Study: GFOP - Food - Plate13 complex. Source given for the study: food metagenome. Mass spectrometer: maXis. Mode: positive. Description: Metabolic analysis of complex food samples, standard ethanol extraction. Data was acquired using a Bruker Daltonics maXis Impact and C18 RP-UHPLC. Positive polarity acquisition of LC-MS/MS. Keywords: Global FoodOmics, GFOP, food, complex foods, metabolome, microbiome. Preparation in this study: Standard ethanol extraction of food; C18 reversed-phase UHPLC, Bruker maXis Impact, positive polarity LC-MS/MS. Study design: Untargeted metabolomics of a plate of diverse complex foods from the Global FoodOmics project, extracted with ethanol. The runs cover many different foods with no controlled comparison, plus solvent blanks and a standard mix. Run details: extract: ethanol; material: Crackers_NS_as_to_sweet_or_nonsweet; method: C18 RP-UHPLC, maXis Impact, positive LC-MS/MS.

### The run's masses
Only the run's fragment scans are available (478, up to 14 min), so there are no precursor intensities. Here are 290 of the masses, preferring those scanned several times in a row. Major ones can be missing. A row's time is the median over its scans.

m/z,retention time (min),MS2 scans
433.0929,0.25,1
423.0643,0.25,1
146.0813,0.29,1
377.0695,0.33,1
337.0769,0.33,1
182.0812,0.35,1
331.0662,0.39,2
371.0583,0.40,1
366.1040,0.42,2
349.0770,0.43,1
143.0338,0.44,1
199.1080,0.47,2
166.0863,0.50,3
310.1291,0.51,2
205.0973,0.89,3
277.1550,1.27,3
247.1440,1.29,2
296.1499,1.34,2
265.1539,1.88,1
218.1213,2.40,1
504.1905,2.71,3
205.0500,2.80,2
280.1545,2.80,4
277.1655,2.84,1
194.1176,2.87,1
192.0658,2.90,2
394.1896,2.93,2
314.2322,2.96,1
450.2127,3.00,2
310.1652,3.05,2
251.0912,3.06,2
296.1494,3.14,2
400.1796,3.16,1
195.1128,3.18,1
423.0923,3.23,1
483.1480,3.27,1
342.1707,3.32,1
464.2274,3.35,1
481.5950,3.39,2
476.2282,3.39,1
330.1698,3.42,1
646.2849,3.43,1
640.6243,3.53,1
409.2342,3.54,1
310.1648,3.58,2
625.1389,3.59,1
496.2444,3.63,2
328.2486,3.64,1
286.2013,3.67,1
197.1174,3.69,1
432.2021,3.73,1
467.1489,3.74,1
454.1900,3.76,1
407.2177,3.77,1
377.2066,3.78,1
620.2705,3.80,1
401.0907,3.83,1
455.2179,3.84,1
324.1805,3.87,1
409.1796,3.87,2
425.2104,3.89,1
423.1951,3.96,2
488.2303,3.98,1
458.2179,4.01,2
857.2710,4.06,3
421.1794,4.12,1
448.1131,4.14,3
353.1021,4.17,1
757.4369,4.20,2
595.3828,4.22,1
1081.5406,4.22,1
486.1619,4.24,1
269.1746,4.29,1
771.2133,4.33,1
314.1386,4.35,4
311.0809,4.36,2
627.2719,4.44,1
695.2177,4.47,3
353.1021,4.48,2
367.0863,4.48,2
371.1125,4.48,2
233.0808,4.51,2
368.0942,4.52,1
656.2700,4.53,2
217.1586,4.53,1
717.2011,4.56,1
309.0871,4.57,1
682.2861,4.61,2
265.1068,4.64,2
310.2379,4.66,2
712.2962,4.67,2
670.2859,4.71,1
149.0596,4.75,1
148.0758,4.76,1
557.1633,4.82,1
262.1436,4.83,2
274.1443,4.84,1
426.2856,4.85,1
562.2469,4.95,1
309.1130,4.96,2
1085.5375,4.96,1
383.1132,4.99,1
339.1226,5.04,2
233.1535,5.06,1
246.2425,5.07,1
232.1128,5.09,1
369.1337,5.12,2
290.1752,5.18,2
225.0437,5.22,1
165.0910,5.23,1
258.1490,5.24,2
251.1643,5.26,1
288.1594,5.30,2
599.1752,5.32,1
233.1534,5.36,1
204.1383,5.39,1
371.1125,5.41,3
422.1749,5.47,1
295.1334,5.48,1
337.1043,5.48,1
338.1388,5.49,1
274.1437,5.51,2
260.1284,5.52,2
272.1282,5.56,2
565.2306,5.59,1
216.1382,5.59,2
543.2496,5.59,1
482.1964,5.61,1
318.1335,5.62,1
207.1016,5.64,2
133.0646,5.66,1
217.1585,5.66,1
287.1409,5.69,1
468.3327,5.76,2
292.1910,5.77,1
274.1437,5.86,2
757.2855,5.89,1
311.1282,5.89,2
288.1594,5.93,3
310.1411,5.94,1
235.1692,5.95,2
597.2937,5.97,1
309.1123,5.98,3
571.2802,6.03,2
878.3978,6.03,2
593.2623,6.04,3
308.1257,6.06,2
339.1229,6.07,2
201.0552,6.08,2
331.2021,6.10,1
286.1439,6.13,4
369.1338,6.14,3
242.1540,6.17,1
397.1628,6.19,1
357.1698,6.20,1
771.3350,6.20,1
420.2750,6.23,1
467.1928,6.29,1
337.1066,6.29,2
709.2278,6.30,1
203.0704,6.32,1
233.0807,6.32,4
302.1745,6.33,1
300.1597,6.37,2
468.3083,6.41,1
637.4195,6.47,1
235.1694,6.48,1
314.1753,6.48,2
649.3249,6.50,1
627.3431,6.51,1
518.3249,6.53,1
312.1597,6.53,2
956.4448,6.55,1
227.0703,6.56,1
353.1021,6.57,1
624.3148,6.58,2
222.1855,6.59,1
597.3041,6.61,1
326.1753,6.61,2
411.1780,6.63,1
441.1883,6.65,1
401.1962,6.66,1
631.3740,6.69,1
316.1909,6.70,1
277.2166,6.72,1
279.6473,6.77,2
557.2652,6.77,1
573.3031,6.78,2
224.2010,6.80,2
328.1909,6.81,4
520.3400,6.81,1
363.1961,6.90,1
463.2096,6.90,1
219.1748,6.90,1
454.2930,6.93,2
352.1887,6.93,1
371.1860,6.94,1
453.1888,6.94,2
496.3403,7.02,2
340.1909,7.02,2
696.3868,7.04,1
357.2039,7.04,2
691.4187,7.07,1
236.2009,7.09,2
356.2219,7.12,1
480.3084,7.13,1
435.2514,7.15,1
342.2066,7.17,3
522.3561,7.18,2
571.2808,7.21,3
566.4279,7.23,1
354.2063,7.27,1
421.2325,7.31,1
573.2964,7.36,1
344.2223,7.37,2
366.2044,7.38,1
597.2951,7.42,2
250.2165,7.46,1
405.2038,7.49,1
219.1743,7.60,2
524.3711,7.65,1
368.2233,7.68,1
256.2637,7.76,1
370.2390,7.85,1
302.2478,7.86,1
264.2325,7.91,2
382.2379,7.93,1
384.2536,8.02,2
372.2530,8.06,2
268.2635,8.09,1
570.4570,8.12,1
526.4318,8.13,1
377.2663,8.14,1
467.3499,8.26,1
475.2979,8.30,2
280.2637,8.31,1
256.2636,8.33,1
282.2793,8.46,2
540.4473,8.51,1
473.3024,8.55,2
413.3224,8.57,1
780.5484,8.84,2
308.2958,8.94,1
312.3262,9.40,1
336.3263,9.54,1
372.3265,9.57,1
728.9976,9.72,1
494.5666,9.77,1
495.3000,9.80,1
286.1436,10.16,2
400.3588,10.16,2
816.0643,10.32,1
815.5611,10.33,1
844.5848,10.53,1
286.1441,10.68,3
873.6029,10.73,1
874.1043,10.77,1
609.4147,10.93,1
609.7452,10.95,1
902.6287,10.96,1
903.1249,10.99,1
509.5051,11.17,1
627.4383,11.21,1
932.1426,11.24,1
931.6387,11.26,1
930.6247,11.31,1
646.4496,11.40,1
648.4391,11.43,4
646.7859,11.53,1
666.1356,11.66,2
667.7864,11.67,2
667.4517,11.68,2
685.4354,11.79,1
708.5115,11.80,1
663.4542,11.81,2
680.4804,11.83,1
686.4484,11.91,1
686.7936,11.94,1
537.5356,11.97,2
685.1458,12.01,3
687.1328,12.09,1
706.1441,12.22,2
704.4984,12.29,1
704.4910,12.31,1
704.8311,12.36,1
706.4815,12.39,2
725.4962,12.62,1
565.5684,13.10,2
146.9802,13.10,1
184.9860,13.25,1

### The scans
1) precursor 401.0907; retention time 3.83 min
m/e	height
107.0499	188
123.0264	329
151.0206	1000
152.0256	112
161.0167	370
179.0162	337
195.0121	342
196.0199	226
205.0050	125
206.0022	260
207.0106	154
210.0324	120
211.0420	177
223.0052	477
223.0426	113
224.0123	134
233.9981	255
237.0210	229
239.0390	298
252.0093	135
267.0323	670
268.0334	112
[M+H]+ of C17H20O9S; a weak lead is COc1cc(C=C2SC3OC(CO)C(O)C(O)C3OC2=O)cc(OC)c1O or something close to it. Estimated probability 0.50.
Candidates for C17H20O9S [M+H]+, with the chance of each:
COc1cc(C=C2SC3OC(CO)C(O)C(O)C3OC2=O)cc(OC)c1O 40%
something else 60%
Fragment ions:
m/z 107.0499 C7H7O+
m/z 123.0264 C7H7S+
m/z 151.0206 C8H7OS+
m/z 179.0162 C9H7O2S+
m/z 195.0121 C9H7O3S+
m/z 196.0199 C9H8O3S+•
m/z 207.0106 C10H7O3S+
m/z 211.0420 C10H11O3S+
m/z 223.0052 C10H7O4S+
m/z 223.0426 C11H11O3S+
m/z 233.9981 C11H6O4S+•
m/z 237.0210 C11H9O4S+
m/z 252.0093 C11H8O5S+•
m/z 267.0323 C12H11O5S+

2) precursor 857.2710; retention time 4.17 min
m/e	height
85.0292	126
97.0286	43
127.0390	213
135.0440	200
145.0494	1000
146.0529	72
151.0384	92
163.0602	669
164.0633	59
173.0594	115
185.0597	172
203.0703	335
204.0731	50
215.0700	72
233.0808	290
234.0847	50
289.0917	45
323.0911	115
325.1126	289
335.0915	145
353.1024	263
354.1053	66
[M+H]+ of C38H48O22; a weak lead is OCC1OC(OCC2OC(Oc3cc4c(cc3C3OCC5C(c6ccc7c(c6)OCO7)OCC35)OCO4)C(OC3OC(CO)C(O)C(O)C3O)C(O)C2O)C(O)C(O)C1O or something close to it. Estimated probability 0.52.
Candidates for C38H48O22 [M+H]+, with the chance of each:
OCC1OC(OCC2OC(Oc3cc4c(cc3C3OCC5C(c6ccc7c(c6)OCO7)OCC35)OCO4)C(OC3OC(CO)C(O)C(O)C3O)C(O)C2O)C(O)C(O)C1O 27%
OCC1OC(OCC2OC(Oc3cc4c(cc3C3OCC5C(c6ccc7c(c6)OCO7)OCC35)OCO4)C(O)C(OC3OC(CO)C(O)C(O)C3O)C2O)C(O)C(O)C1O 12%
OCC1OC(OCC2OC(OCC3OC(Oc4cc5c(cc4C4OCC6C(c7ccc8c(c7)OCO8)OCC46)OCO5)C(O)C(O)C3O)C(O)C(O)C2O)C(O)C(O)C1O 7%
something else 54%
Fragment ions:
m/z 85.0292 C4H5O2+
m/z 97.0286 C5H5O2+
m/z 127.0390 C6H7O3+
m/z 135.0440 C8H7O2+
m/z 145.0494 C6H9O4+
m/z 151.0384 C8H7O3+
m/z 163.0602 C6H11O5+
m/z 173.0594 C11H9O2+
m/z 185.0597 C12H9O2+
m/z 203.0703 C12H11O3+
m/z 215.0700 C13H11O3+
m/z 233.0808 C13H13O4+
m/z 289.0917 C12H17O8+
m/z 323.0911 C19H15O5+
m/z 325.1126 C12H21O10+
m/z 335.0915 C20H15O5+
m/z 353.1024 C20H17O6+

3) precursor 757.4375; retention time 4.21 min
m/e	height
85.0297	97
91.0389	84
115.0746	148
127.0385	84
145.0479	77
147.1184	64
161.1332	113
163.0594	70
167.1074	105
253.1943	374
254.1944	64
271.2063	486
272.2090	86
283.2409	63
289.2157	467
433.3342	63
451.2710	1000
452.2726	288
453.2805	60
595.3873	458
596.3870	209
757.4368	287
[M+H]+ of C39H64O14; a weak lead is CC1CCC2(OC1)OC1CC3C4CC(OC5OC(CO)C(OC6OC(CO)C(O)C(O)C6O)C(O)C5O)C5CC(O)CCC5(C)C4CCC3(C)C1C2C or something close to it. Estimated probability 0.51. Likely class: Steroids and steroid derivatives.
Fragment ions:
m/z 91.0389 C3H7O3+
m/z 115.0746 C6H11O2+
m/z 127.0385 C6H7O3+
m/z 161.1332 C12H17+
m/z 163.0594 C6H11O5+
m/z 167.1074 C10H15O2+
m/z 253.1943 C19H25+
m/z 271.2063 C19H27O+
m/z 289.2157 C19H29O2+
m/z 451.2710 C25H39O7+
m/z 757.4368 C39H65O14+ (precursor)

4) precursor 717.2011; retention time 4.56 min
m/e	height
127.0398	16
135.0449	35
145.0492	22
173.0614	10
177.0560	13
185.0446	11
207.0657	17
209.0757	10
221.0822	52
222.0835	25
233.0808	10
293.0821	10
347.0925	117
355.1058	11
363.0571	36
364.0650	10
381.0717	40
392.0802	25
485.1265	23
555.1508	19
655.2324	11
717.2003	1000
[M+Na]+ of C32H38O17; a weak lead is Sesaminol glucosyl-(1->2)-glucoside, OCC1OC(OC2C(Oc3cc4c(cc3C3OCC5C(c6ccc7c(c6)OCO7)OCC35)OCO4)OC(CO)C(O)C2O)C(O)C(O)C1O or something close to it. Estimated probability 0.51.
Candidates for C32H38O17 [M+Na]+, with the chance of each:
Sesaminol glucosyl-(1->2)-glucoside, OCC1OC(OC2C(Oc3cc4c(cc3C3OCC5C(c6ccc7c(c6)OCO7)OCC35)OCO4)OC(CO)C(O)C2O)C(O)C(O)C1O 19%
Neocuscutoside C, OCC1OC(OCC2OC(Oc3cc4c(cc3C3OCC5C(c6ccc7c(c6)OCO7)OCC35)OCO4)C(O)C(O)C2O)C(O)C(O)C1O 5%
OCC1OC(OC2C(CO)OC(Oc3cc4c(cc3C3OCC5C(c6ccc7c(c6)OCO7)OCC35)OCO4)C(O)C2O)C(O)C(O)C1O 4%
OCC1OC(OC2C(O)C(CO)OC(Oc3cc4c(cc3C3OCC5C(c6ccc7c(c6)OCO7)OCC35)OCO4)C2O)C(O)C(O)C1O 4%
something else 68%
Fragment ions:
m/z 127.0398 C6H7O3+
m/z 135.0449 C8H7O2+
m/z 145.0492 C6H9O4+
m/z 185.0446 C8H9O5+
m/z 207.0657 C11H11O4+
m/z 233.0808 C13H13O4+
m/z 293.0821 C18H13O4+
m/z 347.0925 C21H15O5+
m/z 363.0571 C13H15O12+
m/z 485.1265 C19H26NaO13+
m/z 555.1508 C28H27O12+
m/z 717.2003 C32H38NaO17+ (precursor)

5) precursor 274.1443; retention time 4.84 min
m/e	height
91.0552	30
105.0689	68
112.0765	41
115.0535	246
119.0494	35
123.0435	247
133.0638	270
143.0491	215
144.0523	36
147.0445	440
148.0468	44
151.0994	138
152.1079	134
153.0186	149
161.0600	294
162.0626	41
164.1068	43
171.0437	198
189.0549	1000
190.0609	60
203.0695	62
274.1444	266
Tentatively O=C(C=CC=Cc1ccc(O)c(O)c1)N1CCCCC1 (C16H19NO3, [M+H]+). Estimated probability 0.65.
Candidates for C16H19NO3 [M+H]+, with the chance of each:
O=C(C=CC=Cc1ccc(O)c(O)c1)N1CCCCC1 65%
O=C(C=CC=Cc1cccc(O)c1O)N1CCCCC1 (in silico) 3%
something else 32%
Fragment ions:
m/z 112.0765 C6H10NO+
m/z 115.0535 C9H7+
m/z 123.0435 C7H7O2+
m/z 143.0491 C10H7O+
m/z 147.0445 C9H7O2+
m/z 151.0994 C9H13NO+•
m/z 152.1079 C9H14NO+
m/z 161.0600 C10H9O2+
m/z 164.1068 C10H14NO+
m/z 171.0437 C11H7O2+
m/z 189.0549 C11H9O3+
m/z 203.0695 C12H11O3+
m/z 274.1444 C16H20NO3+ (precursor)

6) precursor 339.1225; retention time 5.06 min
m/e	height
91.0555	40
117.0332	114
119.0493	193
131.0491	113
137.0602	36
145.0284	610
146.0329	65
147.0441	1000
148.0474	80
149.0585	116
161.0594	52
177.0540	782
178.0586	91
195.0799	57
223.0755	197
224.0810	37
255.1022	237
Putatively Demethoxycurcumin (C20H18O5, [M+H]+): O=C(C=Cc1ccc(O)cc1)CC(=O)C=Cc1ccc(O)c(OC)c1.
Fragment ions:
m/z 117.0332 C8H5O+
m/z 119.0493 C8H7O+
m/z 131.0491 C9H7O+
m/z 137.0602 C8H9O2+
m/z 145.0284 C9H5O2+
m/z 147.0441 C9H7O2+ coumaroyl acylium
m/z 161.0594 C10H9O2+
m/z 177.0540 C10H9O3+ feruloyl acylium
m/z 195.0799 C14H11O+
m/z 223.0755 C15H11O2+
m/z 255.1022 C16H15O3+

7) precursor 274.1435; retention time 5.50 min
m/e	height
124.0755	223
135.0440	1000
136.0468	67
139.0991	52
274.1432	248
[M+H]+ of C16H19NO3, probably Piperamide-C5:1, O=C(C=CCCc1ccc2c(c1)OCO2)N1CCCC1. Estimated probability 0.71. Likely class: Benzodioxoles.
Candidates for C16H19NO3 [M+H]+, with the chance of each:
Piperamide-C5:1, O=C(C=CCCc1ccc2c(c1)OCO2)N1CCCC1 71%
something else 29%
Fragment ions:
m/z 124.0755 C7H10NO+
m/z 135.0440 C8H7O2+ methylenedioxybenzyl or methoxybenzoyl
m/z 274.1432 C16H20NO3+ (precursor)

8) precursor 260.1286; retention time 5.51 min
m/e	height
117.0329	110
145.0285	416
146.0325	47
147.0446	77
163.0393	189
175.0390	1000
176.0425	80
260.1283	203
[M+H]+ of Ilepcimide (C15H17NO3); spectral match. O=C(C=Cc1ccc2c(c1)OCO2)N1CCCCC1.
Fragment ions:
m/z 117.0329 C8H5O+
m/z 145.0285 C9H5O2+
m/z 147.0446 C9H7O2+ coumaroyl acylium
m/z 163.0393 C9H7O3+ caffeoyl acylium
m/z 175.0390 C10H7O3+
m/z 260.1283 C15H18NO3+ (precursor)

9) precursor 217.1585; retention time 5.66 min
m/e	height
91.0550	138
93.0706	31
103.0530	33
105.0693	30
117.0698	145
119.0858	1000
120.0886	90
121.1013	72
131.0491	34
[M+H]+ of C15H20O, probably ar-Turmerone, CC(C)=CC(=O)CC(C)c1ccc(C)cc1. Estimated probability 0.79.
Candidates for C15H20O [M+H]+, with the chance of each:
ar-Turmerone, CC(C)=CC(=O)CC(C)c1ccc(C)cc1 79%
something else 21%
Fragment ions:
m/z 91.0550 C7H7+ benzyl/tropylium
m/z 117.0698 C9H9+
m/z 119.0858 C9H11+
m/z 121.1013 C9H13+

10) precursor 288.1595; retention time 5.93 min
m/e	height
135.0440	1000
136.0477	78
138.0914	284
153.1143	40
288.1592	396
Piperanine, C17H21NO3, [M+H]+, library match (level 2). SMILES c12cc(CCC=CC(=O)N3CCCCC3)ccc1OCO2.
Fragment ions:
m/z 135.0440 C8H7O2+ methylenedioxybenzyl or methoxybenzoyl
m/z 138.0914 C8H12NO+
m/z 288.1592 C17H22NO3+ (precursor)

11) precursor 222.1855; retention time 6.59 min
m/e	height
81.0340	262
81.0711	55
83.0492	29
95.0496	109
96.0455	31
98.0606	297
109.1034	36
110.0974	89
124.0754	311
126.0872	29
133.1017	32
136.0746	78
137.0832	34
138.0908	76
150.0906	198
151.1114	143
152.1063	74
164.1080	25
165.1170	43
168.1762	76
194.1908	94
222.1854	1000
Probably FA 10:2 amide of pyrrolidine, C14H23NO, as [M+H]+. Estimated probability 0.82.
Fragment ions:
m/z 81.0340 C5H5O+
m/z 83.0492 C5H7O+
m/z 95.0496 C6H7O+
m/z 98.0606 C5H8NO+
m/z 110.0974 C7H12N+
m/z 124.0754 C7H10NO+
m/z 133.1017 C10H13+
m/z 137.0832 C8H11NO+•
m/z 138.0908 C8H12NO+
m/z 150.0906 C9H12NO+
m/z 151.1114 C10H15O+
m/z 152.1063 C9H14NO+
m/z 164.1080 C10H14NO+
m/z 194.1908 C13H24N+
m/z 222.1854 C14H24NO+ (precursor)

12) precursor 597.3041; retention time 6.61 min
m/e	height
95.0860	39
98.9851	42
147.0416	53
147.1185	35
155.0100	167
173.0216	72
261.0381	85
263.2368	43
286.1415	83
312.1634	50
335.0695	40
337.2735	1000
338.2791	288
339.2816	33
Tentatively the lipid LPI 18:2 (C27H49O12P, [M+H]+). Estimated probability 0.66.
Fragment ions:
m/z 98.9851 H4O4P+
m/z 155.0100 C3H8O5P+
m/z 173.0216 C3H10O6P+
m/z 261.0381 C6H14O9P+
m/z 263.2368 C18H31O+
m/z 337.2735 C21H37O3+

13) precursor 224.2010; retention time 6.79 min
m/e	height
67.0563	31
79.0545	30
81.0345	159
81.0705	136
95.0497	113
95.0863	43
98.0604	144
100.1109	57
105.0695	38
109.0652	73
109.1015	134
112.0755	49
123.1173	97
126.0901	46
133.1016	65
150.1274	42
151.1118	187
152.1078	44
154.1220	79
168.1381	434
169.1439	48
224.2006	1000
Probably FA 10:2 amide of isobutylamine, C14H25NO, as [M+H]+. Estimated probability 0.77.
Fragment ions:
m/z 79.0545 C6H7+
m/z 81.0345 C5H5O+
m/z 81.0705 C6H9+
m/z 95.0497 C6H7O+
m/z 95.0863 C7H11+
m/z 98.0604 C5H8NO+
m/z 105.0695 C8H9+
m/z 109.0652 C7H9O+
m/z 109.1015 C8H13+
m/z 112.0755 C6H10NO+
m/z 123.1173 C9H15+
m/z 150.1274 C10H16N+
m/z 151.1118 C10H15O+
m/z 152.1078 C9H14NO+
m/z 154.1220 C9H16NO+
m/z 168.1381 C10H18NO+
m/z 224.2006 C14H26NO+ (precursor)

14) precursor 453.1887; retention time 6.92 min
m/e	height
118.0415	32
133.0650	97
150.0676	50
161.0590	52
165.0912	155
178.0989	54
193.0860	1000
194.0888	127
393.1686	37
Neutral formula C24H30O7 ([M+Na]+); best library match 2-(4-Allyl-2,6-dimethoxyphenoxy)-1-(3,4-dimethoxyphenyl)propyl acetate, SMILES C=CCc1cc(OC)c(OC(C)C(OC(C)=O)c2ccc(OC)c(OC)c2)c(OC)c1.
Fragment ions:
m/z 133.0650 C9H9O+
m/z 161.0590 C10H9O2+
m/z 165.0912 C10H13O2+
m/z 193.0860 C11H13O3+
m/z 393.1686 C22H26NaO5+

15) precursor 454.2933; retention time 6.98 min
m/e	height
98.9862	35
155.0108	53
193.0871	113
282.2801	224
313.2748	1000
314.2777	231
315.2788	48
LPE 16:0, C21H44NO7P, [M+H]+; lysophosphatidylethanolamine by its class-specific fragments.
Fragment ions:
m/z 155.0108 C3H8O5P+
m/z 282.2801 C18H36NO+
m/z 313.2748 C19H37O3+

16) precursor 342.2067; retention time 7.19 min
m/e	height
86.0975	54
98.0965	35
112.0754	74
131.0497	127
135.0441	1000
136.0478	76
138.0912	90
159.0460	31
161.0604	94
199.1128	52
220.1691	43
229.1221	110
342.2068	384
Pipernonaline, C21H27NO3, [M+H]+, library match (level 2). SMILES O=C(C=CCCCCC=Cc1ccc2c(c1)OCO2)N1CCCCC1 Regioisomers cannot be ruled out by MS2.
Fragment ions:
m/z 98.0965 C6H12N+
m/z 112.0754 C6H10NO+
m/z 131.0497 C9H7O+
m/z 135.0441 C8H7O2+
m/z 138.0912 C8H12NO+
m/z 161.0604 C10H9O2+
m/z 199.1128 C14H15O+
m/z 220.1691 C14H22NO+
m/z 229.1221 C15H17O2+
m/z 342.2068 C21H28NO3+ (precursor)

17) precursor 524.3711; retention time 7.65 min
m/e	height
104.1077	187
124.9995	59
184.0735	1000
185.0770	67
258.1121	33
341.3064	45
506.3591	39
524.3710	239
LPC 18:0, C26H54NO7P, [M+H]+; lysophosphatidylcholine by its class-specific fragments.
Fragment ions:
m/z 104.1077 C5H14NO+
m/z 124.9995 C2H6O4P+
m/z 184.0735 C5H15NO4P+
m/z 341.3064 C21H41O3+
m/z 524.3710 C26H55NO7P+ (precursor)

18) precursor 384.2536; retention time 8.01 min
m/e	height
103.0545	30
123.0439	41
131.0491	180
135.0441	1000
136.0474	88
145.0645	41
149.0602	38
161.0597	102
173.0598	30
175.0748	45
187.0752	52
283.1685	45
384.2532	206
C24H33NO3, seen as [M+H]+. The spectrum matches guineensine, CC(C)CNC(=O)C=CC=CCCCCCCC=Cc1ccc2c(c1)OCO2 (MSI level 2). The spectrum does not place double bonds or branches.
Fragment ions:
m/z 103.0545 C8H7+
m/z 123.0439 C7H7O2+
m/z 131.0491 C9H7O+
m/z 135.0441 C8H7O2+
m/z 145.0645 C10H9O+
m/z 149.0602 C9H9O2+
m/z 161.0597 C10H9O2+
m/z 173.0598 C11H9O2+
m/z 175.0748 C11H11O2+
m/z 187.0752 C12H11O2+
m/z 283.1685 C19H23O2+
m/z 384.2532 C24H34NO3+ (precursor)

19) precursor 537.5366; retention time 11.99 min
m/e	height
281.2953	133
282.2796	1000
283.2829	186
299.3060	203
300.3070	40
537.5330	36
[M+H]+ of C34H68N2O2; a weak lead is N-[2-(hexadecanoylamino)ethyl]hexadecanamide, CCCCCCCCCCCCCCCC(=O)NCCNC(=O)CCCCCCCCCCCCCCC or something close to it. Estimated probability 0.68. Likely class: Fatty Acyls.
Fragment ions:
m/z 281.2953 C18H37N2+
m/z 282.2796 C18H36NO+
m/z 299.3060 C18H39N2O+
m/z 537.5330 C34H69N2O2+ (precursor)

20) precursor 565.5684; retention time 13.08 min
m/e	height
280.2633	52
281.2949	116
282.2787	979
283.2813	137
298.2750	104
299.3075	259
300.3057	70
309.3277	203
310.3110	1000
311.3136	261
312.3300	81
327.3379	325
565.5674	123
[M+H]+ of C36H72N2O2; a weak lead is N-[2-(hexadecanoylamino)ethyl]octadecanamide, CCCCCCCCCCCCCCCCCC(=O)NCCNC(=O)CCCCCCCCCCCCCCC or something close to it. Estimated probability 0.65.
Fragment ions:
m/z 280.2633 C18H34NO+
m/z 281.2949 C18H37N2+
m/z 282.2787 C18H36NO+
m/z 298.2750 C18H36NO2+
m/z 309.3277 C20H41N2+
m/z 310.3110 C20H40NO+
m/z 327.3379 C20H43N2O+
m/z 565.5674 C36H73N2O2+ (precursor)

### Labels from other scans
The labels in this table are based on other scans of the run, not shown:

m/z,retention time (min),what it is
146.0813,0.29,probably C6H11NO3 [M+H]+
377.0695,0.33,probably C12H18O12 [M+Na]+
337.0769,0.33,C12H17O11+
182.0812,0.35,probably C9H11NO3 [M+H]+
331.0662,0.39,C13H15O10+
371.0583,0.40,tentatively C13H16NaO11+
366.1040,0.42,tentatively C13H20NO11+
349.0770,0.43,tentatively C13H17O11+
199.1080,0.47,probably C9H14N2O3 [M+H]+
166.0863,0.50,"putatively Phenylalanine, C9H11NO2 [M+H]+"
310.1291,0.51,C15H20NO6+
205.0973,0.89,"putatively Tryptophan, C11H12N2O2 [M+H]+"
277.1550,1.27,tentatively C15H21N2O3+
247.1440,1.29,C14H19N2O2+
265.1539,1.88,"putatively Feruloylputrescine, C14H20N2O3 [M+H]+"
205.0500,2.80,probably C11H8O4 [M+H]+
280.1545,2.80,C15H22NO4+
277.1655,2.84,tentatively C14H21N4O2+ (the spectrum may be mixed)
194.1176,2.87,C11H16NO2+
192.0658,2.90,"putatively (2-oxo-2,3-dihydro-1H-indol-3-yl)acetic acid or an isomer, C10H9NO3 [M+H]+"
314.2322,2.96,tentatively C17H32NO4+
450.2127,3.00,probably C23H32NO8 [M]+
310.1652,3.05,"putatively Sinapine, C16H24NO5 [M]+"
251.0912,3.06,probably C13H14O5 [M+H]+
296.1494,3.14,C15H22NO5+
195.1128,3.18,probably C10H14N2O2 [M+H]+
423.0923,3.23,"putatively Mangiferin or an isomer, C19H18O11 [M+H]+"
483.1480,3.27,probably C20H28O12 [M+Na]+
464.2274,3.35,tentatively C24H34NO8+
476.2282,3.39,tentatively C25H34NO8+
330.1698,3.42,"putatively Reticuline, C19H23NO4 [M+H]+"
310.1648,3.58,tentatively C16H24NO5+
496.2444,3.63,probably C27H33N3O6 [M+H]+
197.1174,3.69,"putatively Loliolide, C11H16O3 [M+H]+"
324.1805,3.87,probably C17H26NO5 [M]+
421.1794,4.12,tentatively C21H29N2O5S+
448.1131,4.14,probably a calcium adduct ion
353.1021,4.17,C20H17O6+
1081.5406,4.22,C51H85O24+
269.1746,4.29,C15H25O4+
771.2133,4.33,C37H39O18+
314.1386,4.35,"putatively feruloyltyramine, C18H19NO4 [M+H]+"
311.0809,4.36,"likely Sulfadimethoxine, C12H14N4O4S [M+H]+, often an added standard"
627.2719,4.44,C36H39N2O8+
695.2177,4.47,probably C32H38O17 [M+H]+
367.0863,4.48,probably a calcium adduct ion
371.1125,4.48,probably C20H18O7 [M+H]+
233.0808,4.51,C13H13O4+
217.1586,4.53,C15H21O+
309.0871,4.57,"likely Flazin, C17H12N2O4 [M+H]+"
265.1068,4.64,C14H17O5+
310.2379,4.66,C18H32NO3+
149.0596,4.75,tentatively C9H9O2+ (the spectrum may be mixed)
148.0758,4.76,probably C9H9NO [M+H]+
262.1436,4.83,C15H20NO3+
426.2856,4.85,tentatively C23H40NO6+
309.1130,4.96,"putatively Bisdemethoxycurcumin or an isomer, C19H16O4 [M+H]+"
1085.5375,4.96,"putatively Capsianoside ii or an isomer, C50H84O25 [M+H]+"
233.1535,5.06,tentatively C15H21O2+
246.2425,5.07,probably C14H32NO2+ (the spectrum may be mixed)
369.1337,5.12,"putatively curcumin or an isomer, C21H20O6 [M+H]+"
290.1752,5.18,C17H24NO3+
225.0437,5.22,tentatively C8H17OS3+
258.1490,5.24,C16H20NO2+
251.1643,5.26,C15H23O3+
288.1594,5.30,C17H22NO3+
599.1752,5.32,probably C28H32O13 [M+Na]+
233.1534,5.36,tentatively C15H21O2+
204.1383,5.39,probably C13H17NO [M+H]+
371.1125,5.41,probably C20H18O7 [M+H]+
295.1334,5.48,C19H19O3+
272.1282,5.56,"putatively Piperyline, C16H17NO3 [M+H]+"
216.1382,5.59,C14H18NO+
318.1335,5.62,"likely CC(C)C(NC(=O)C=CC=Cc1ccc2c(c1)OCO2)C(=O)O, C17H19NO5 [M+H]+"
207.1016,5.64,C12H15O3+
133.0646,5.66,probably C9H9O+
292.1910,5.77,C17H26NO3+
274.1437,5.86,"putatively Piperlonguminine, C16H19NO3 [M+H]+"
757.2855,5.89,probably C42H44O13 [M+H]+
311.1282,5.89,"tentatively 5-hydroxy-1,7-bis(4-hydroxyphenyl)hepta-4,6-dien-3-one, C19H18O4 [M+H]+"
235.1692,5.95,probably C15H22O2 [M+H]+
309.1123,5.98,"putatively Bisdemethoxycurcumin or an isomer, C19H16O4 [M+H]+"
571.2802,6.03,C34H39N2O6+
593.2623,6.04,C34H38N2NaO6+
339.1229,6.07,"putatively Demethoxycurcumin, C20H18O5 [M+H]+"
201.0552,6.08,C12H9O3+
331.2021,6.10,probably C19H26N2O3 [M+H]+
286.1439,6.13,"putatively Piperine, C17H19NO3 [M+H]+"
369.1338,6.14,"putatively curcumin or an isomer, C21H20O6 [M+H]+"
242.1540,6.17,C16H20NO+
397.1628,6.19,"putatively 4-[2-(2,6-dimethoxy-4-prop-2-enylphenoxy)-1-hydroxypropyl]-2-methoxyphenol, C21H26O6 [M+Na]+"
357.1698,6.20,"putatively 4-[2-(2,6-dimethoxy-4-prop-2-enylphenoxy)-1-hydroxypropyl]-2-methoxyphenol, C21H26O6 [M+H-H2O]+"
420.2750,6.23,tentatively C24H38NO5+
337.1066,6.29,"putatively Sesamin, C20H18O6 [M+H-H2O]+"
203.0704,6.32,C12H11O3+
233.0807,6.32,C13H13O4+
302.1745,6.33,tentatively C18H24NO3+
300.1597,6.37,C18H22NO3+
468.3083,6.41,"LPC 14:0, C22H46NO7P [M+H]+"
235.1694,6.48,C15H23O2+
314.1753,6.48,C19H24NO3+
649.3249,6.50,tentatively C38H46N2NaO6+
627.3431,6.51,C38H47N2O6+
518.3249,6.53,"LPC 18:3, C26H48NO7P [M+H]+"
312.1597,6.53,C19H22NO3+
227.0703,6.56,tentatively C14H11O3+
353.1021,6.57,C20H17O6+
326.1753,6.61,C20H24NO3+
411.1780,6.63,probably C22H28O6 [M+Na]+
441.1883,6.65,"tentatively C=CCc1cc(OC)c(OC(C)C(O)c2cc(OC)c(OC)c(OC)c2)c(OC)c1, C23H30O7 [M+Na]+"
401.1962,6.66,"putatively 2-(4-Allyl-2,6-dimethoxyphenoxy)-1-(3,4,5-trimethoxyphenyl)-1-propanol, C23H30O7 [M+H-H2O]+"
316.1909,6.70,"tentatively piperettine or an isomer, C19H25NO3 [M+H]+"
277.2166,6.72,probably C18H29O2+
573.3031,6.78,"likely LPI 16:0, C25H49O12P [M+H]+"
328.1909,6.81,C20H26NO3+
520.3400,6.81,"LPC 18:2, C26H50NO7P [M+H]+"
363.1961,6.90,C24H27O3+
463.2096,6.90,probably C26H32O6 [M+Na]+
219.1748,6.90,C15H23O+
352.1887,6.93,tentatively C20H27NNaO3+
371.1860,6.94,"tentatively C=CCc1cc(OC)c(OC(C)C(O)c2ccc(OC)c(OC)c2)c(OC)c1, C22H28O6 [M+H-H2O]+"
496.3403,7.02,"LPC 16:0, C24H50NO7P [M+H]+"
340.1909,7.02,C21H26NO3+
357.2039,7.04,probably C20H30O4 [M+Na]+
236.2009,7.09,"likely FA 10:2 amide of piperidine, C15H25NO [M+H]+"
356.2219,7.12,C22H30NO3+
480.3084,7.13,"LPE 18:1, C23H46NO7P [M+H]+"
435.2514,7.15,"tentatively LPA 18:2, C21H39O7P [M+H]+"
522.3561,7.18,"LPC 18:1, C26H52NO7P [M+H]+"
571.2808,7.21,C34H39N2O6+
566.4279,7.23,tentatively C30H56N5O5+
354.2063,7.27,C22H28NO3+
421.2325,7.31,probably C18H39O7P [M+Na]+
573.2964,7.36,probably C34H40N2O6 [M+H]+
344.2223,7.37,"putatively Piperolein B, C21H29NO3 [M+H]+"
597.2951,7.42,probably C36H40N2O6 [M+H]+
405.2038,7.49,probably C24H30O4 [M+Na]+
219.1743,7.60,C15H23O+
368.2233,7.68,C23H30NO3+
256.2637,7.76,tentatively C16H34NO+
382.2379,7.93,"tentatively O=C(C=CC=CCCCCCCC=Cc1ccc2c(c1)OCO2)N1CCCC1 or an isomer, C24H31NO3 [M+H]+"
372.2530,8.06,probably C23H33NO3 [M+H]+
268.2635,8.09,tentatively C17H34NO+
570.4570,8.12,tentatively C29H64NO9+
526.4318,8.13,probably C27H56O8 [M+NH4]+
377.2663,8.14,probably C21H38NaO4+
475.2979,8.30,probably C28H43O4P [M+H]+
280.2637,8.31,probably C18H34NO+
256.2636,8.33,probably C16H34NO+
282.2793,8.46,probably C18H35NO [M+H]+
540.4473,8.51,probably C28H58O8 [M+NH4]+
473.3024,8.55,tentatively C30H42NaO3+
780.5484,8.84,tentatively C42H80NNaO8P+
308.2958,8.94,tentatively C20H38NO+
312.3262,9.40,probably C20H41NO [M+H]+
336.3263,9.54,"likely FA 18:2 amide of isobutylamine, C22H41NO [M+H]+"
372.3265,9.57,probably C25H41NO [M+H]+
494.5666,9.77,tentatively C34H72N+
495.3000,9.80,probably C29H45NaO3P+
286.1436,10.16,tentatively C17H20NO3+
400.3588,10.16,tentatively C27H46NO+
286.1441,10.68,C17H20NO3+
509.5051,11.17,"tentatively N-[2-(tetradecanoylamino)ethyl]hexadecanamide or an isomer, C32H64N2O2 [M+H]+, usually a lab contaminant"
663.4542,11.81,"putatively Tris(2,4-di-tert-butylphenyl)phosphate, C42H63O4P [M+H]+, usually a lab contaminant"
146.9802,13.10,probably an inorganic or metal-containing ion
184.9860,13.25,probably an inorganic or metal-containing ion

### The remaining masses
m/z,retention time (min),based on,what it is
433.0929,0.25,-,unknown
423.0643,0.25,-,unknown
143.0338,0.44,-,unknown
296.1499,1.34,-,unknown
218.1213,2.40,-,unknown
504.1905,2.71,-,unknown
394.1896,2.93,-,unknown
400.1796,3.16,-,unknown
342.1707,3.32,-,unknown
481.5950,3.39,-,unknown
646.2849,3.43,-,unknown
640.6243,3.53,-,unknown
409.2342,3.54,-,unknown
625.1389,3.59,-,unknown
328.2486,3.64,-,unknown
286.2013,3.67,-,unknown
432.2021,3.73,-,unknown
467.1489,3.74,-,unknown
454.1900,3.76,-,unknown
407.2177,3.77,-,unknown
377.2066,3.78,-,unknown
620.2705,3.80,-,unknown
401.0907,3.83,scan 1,"tentatively COc1cc(C=C2SC3OC(CO)C(O)C(O)C3OC2=O)cc(OC)c1O or an isomer, C17H20O9S [M+H]+"
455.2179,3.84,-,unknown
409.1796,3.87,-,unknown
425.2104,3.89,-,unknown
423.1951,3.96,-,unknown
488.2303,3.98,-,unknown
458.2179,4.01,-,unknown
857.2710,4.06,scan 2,"tentatively OCC1OC(OCC2OC(Oc3cc4c(cc3C3OCC5C(c6ccc7c(c6)OCO7)OCC35)OCO4)C(OC3OC(CO)C(O)C(O)C3O)C(O)C2O)C(O)C(O)C1O or an isomer, C38H48O22 [M+H]+"
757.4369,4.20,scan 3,"tentatively CC1CCC2(OC1)OC1CC3C4CC(OC5OC(CO)C(OC6OC(CO)C(O)C(O)C6O)C(O)C5O)C5CC(O)CCC5(C)C4CCC3(C)C1C2C or an isomer, C39H64O14 [M+H]+"
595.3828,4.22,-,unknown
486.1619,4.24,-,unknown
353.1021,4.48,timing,probably [M+H-H2O]+ of the molecule that gives 371.1125 (C20H18O7)
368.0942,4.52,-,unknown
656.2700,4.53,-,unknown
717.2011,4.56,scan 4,"tentatively Sesaminol glucosyl-(1->2)-glucoside or an isomer, C32H38O17 [M+Na]+"
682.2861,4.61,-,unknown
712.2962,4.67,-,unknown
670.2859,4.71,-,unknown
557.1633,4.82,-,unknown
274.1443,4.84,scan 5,"tentatively O=C(C=CC=Cc1ccc(O)c(O)c1)N1CCCCC1, C16H19NO3 [M+H]+"
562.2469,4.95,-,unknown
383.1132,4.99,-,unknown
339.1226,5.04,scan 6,"putatively Demethoxycurcumin, C20H18O5 [M+H]+"
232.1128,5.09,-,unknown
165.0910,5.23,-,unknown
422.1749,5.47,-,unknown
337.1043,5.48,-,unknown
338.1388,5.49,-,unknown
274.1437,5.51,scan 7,"likely Piperamide-C5:1, C16H19NO3 [M+H]+"
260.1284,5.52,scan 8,"putatively Ilepcimide, C15H17NO3 [M+H]+"
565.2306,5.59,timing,probably [2M+Na]+ of the molecule that gives 272.1282 (putatively Piperyline)
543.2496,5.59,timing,probably [2M+H]+ of the molecule that gives 272.1282 (putatively Piperyline)
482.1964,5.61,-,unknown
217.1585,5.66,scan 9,"likely ar-Turmerone, C15H20O [M+H]+"
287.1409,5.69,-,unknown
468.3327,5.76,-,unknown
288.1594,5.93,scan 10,"putatively Piperanine, C17H21NO3 [M+H]+"
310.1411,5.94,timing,probably [M+Na]+ of the molecule that gives 288.1594 (putatively Piperanine)
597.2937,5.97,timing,probably [2M+Na]+ of the molecule that gives 288.1594 (putatively Piperanine)
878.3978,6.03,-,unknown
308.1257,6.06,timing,probably [M+Na]+ of the molecule that gives 286.1439 (putatively Piperine)
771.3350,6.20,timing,probably [2M+Na]+ of the molecule that gives 397.1628 (C21H26O6)
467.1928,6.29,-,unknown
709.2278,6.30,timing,probably [2M+H]+ of the molecule that gives 337.1066 (putatively Sesamin)
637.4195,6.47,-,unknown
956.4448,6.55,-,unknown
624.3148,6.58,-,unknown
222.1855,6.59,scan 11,"likely FA 10:2 amide of pyrrolidine, C14H23NO [M+H]+"
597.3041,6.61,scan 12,"tentatively LPI 18:2, C27H49O12P [M+H]+"
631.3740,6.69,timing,probably [2M+H]+ of the molecule that gives 316.1909 (tentatively piperettine or an isomer)
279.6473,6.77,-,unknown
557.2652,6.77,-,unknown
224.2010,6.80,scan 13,"likely FA 10:2 amide of isobutylamine, C14H25NO [M+H]+"
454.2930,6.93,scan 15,"LPE 16:0, C21H44NO7P [M+H]+"
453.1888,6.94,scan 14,"putatively 2-(4-Allyl-2,6-dimethoxyphenoxy)-1-(3,4-dimethoxyphenyl)propyl acetate, C24H30O7 [M+Na]+"
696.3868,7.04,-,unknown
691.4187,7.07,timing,probably [2M+Na]+ of the molecule that gives 357.2039 (C20H30O4)
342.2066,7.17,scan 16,"putatively Pipernonaline, C21H27NO3 [M+H]+"
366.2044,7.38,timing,probably [M+Na]+ of the molecule that gives 344.2223 (putatively Piperolein B)
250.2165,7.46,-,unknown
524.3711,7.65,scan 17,"LPC 18:0, C26H54NO7P [M+H]+"
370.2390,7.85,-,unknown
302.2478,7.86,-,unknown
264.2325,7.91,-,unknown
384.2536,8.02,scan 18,"putatively guineensine or an isomer, C24H33NO3 [M+H]+"
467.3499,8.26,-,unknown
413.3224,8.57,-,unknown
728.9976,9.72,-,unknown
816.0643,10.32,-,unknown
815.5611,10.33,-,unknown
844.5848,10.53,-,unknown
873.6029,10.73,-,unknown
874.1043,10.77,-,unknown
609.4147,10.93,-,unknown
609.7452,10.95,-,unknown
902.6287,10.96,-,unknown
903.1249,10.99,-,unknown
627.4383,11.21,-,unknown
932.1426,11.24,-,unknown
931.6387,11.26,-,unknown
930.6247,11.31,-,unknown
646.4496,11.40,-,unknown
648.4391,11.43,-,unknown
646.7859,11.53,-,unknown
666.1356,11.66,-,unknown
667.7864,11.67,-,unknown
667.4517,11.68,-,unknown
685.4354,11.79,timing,"probably [M+Na]+ of the molecule that gives 663.4542 (putatively Tris(2,4-di-tert-butylphenyl)phosphate), usually a lab contaminant"
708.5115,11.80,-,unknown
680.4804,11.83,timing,"probably [M+NH4]+ of the molecule that gives 663.4542 (putatively Tris(2,4-di-tert-butylphenyl)phosphate), usually a lab contaminant"
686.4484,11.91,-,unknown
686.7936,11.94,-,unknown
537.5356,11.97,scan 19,"tentatively N-[2-(hexadecanoylamino)ethyl]hexadecanamide or an isomer, C34H68N2O2 [M+H]+, usually a lab contaminant"
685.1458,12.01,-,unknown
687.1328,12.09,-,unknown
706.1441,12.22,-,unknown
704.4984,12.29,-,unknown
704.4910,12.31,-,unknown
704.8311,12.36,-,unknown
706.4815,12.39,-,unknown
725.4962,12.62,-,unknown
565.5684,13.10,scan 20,"tentatively N-[2-(hexadecanoylamino)ethyl]octadecanamide or an isomer, C36H72N2O2 [M+H]+, usually a lab contaminant"

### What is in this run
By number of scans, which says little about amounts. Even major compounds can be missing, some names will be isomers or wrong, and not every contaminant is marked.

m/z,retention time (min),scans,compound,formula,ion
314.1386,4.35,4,putatively feruloyltyramine,C18H19NO4,[M+H]+
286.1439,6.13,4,putatively Piperine,C17H19NO3,[M+H]+
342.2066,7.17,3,putatively Pipernonaline,C21H27NO3,[M+H]+
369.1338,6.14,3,putatively curcumin or an isomer,C21H20O6,[M+H]+
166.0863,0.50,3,putatively Phenylalanine,C9H11NO2,[M+H]+
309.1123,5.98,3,putatively Bisdemethoxycurcumin or an isomer,C19H16O4,[M+H]+
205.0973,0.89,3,putatively Tryptophan,C11H12N2O2,[M+H]+
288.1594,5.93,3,putatively Piperanine,C17H21NO3,[M+H]+
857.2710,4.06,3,tentatively OCC1OC(OCC2OC(Oc3cc4c(cc3C3OCC5C(c6ccc7c(c6)OCO7)OCC35)OCO4)C(OC3OC(CO)C(O)C(O)C3O)C(O)C2O)C(O)C(O)C1O or an isomer,C38H48O22,[M+H]+
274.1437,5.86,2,putatively Piperlonguminine,C16H19NO3,[M+H]+
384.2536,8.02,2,putatively guineensine or an isomer,C24H33NO3,[M+H]+
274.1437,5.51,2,likely Piperamide-C5:1,C16H19NO3,[M+H]+
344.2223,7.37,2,putatively Piperolein B,C21H29NO3,[M+H]+
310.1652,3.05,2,putatively Sinapine,C16H24NO5,[M]+
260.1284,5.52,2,putatively Ilepcimide,C15H17NO3,[M+H]+
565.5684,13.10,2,"tentatively N-[2-(hexadecanoylamino)ethyl]octadecanamide or an isomer, usually a lab contaminant",C36H72N2O2,[M+H]+
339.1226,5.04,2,putatively Demethoxycurcumin,C20H18O5,[M+H]+
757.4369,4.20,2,tentatively CC1CCC2(OC1)OC1CC3C4CC(OC5OC(CO)C(OC6OC(CO)C(O)C(O)C6O)C(O)C5O)C5CC(O)CCC5(C)C4CCC3(C)C1C2C or an isomer,C39H64O14,[M+H]+
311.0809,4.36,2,"likely Sulfadimethoxine, often an added standard",C12H14N4O4S,[M+H]+
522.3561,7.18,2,LPC 18:1,C26H52NO7P,[M+H]+
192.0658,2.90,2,"putatively (2-oxo-2,3-dihydro-1H-indol-3-yl)acetic acid or an isomer",C10H9NO3,[M+H]+
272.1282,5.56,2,putatively Piperyline,C16H17NO3,[M+H]+
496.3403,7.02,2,LPC 16:0,C24H50NO7P,[M+H]+
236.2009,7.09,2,likely FA 10:2 amide of piperidine,C15H25NO,[M+H]+
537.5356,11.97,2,"tentatively N-[2-(hexadecanoylamino)ethyl]hexadecanamide or an isomer, usually a lab contaminant",C34H68N2O2,[M+H]+
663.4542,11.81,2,"putatively Tris(2,4-di-tert-butylphenyl)phosphate, usually a lab contaminant",C42H63O4P,[M+H]+
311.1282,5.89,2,"tentatively 5-hydroxy-1,7-bis(4-hydroxyphenyl)hepta-4,6-dien-3-one",C19H18O4,[M+H]+
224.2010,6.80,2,likely FA 10:2 amide of isobutylamine,C14H25NO,[M+H]+
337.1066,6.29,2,putatively Sesamin,C20H18O6,[M+H-H2O]+
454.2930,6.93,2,LPE 16:0,C21H44NO7P,[M+H]+
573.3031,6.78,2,likely LPI 16:0,C25H49O12P,[M+H]+
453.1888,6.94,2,"putatively 2-(4-Allyl-2,6-dimethoxyphenoxy)-1-(3,4-dimethoxyphenyl)propyl acetate",C24H30O7,[M+Na]+
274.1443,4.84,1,tentatively O=C(C=CC=Cc1ccc(O)c(O)c1)N1CCCCC1,C16H19NO3,[M+H]+
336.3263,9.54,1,likely FA 18:2 amide of isobutylamine,C22H41NO,[M+H]+
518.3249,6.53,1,LPC 18:3,C26H48NO7P,[M+H]+
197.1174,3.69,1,putatively Loliolide,C11H16O3,[M+H]+
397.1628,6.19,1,"putatively 4-[2-(2,6-dimethoxy-4-prop-2-enylphenoxy)-1-hydroxypropyl]-2-methoxyphenol",C21H26O6,[M+Na]+
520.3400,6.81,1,LPC 18:2,C26H50NO7P,[M+H]+
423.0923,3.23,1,putatively Mangiferin or an isomer,C19H18O11,[M+H]+
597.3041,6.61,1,tentatively LPI 18:2,C27H49O12P,[M+H]+
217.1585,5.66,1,likely ar-Turmerone,C15H20O,[M+H]+
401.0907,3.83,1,tentatively COc1cc(C=C2SC3OC(CO)C(O)C(O)C3OC2=O)cc(OC)c1O or an isomer,C17H20O9S,[M+H]+
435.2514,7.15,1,tentatively LPA 18:2,C21H39O7P,[M+H]+
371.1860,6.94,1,tentatively C=CCc1cc(OC)c(OC(C)C(O)c2ccc(OC)c(OC)c2)c(OC)c1,C22H28O6,[M+H-H2O]+
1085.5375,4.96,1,putatively Capsianoside ii or an isomer,C50H84O25,[M+H]+
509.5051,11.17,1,"tentatively N-[2-(tetradecanoylamino)ethyl]hexadecanamide or an isomer, usually a lab contaminant",C32H64N2O2,[M+H]+
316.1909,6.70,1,tentatively piperettine or an isomer,C19H25NO3,[M+H]+
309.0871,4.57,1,likely Flazin,C17H12N2O4,[M+H]+
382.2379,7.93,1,tentatively O=C(C=CC=CCCCCCCC=Cc1ccc2c(c1)OCO2)N1CCCC1 or an isomer,C24H31NO3,[M+H]+
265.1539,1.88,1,putatively Feruloylputrescine,C14H20N2O3,[M+H]+
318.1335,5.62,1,likely CC(C)C(NC(=O)C=CC=Cc1ccc2c(c1)OCO2)C(=O)O,C17H19NO5,[M+H]+
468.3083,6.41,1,LPC 14:0,C22H46NO7P,[M+H]+
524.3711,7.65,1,LPC 18:0,C26H54NO7P,[M+H]+
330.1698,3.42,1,putatively Reticuline,C19H23NO4,[M+H]+
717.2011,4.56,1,tentatively Sesaminol glucosyl-(1->2)-glucoside or an isomer,C32H38O17,[M+Na]+
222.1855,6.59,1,likely FA 10:2 amide of pyrrolidine,C14H23NO,[M+H]+
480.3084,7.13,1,LPE 18:1,C23H46NO7P,[M+H]+
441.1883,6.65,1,tentatively C=CCc1cc(OC)c(OC(C)C(O)c2cc(OC)c(OC)c(OC)c2)c(OC)c1,C23H30O7,[M+Na]+
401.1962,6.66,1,"putatively 2-(4-Allyl-2,6-dimethoxyphenoxy)-1-(3,4,5-trimethoxyphenyl)-1-propanol",C23H30O7,[M+H-H2O]+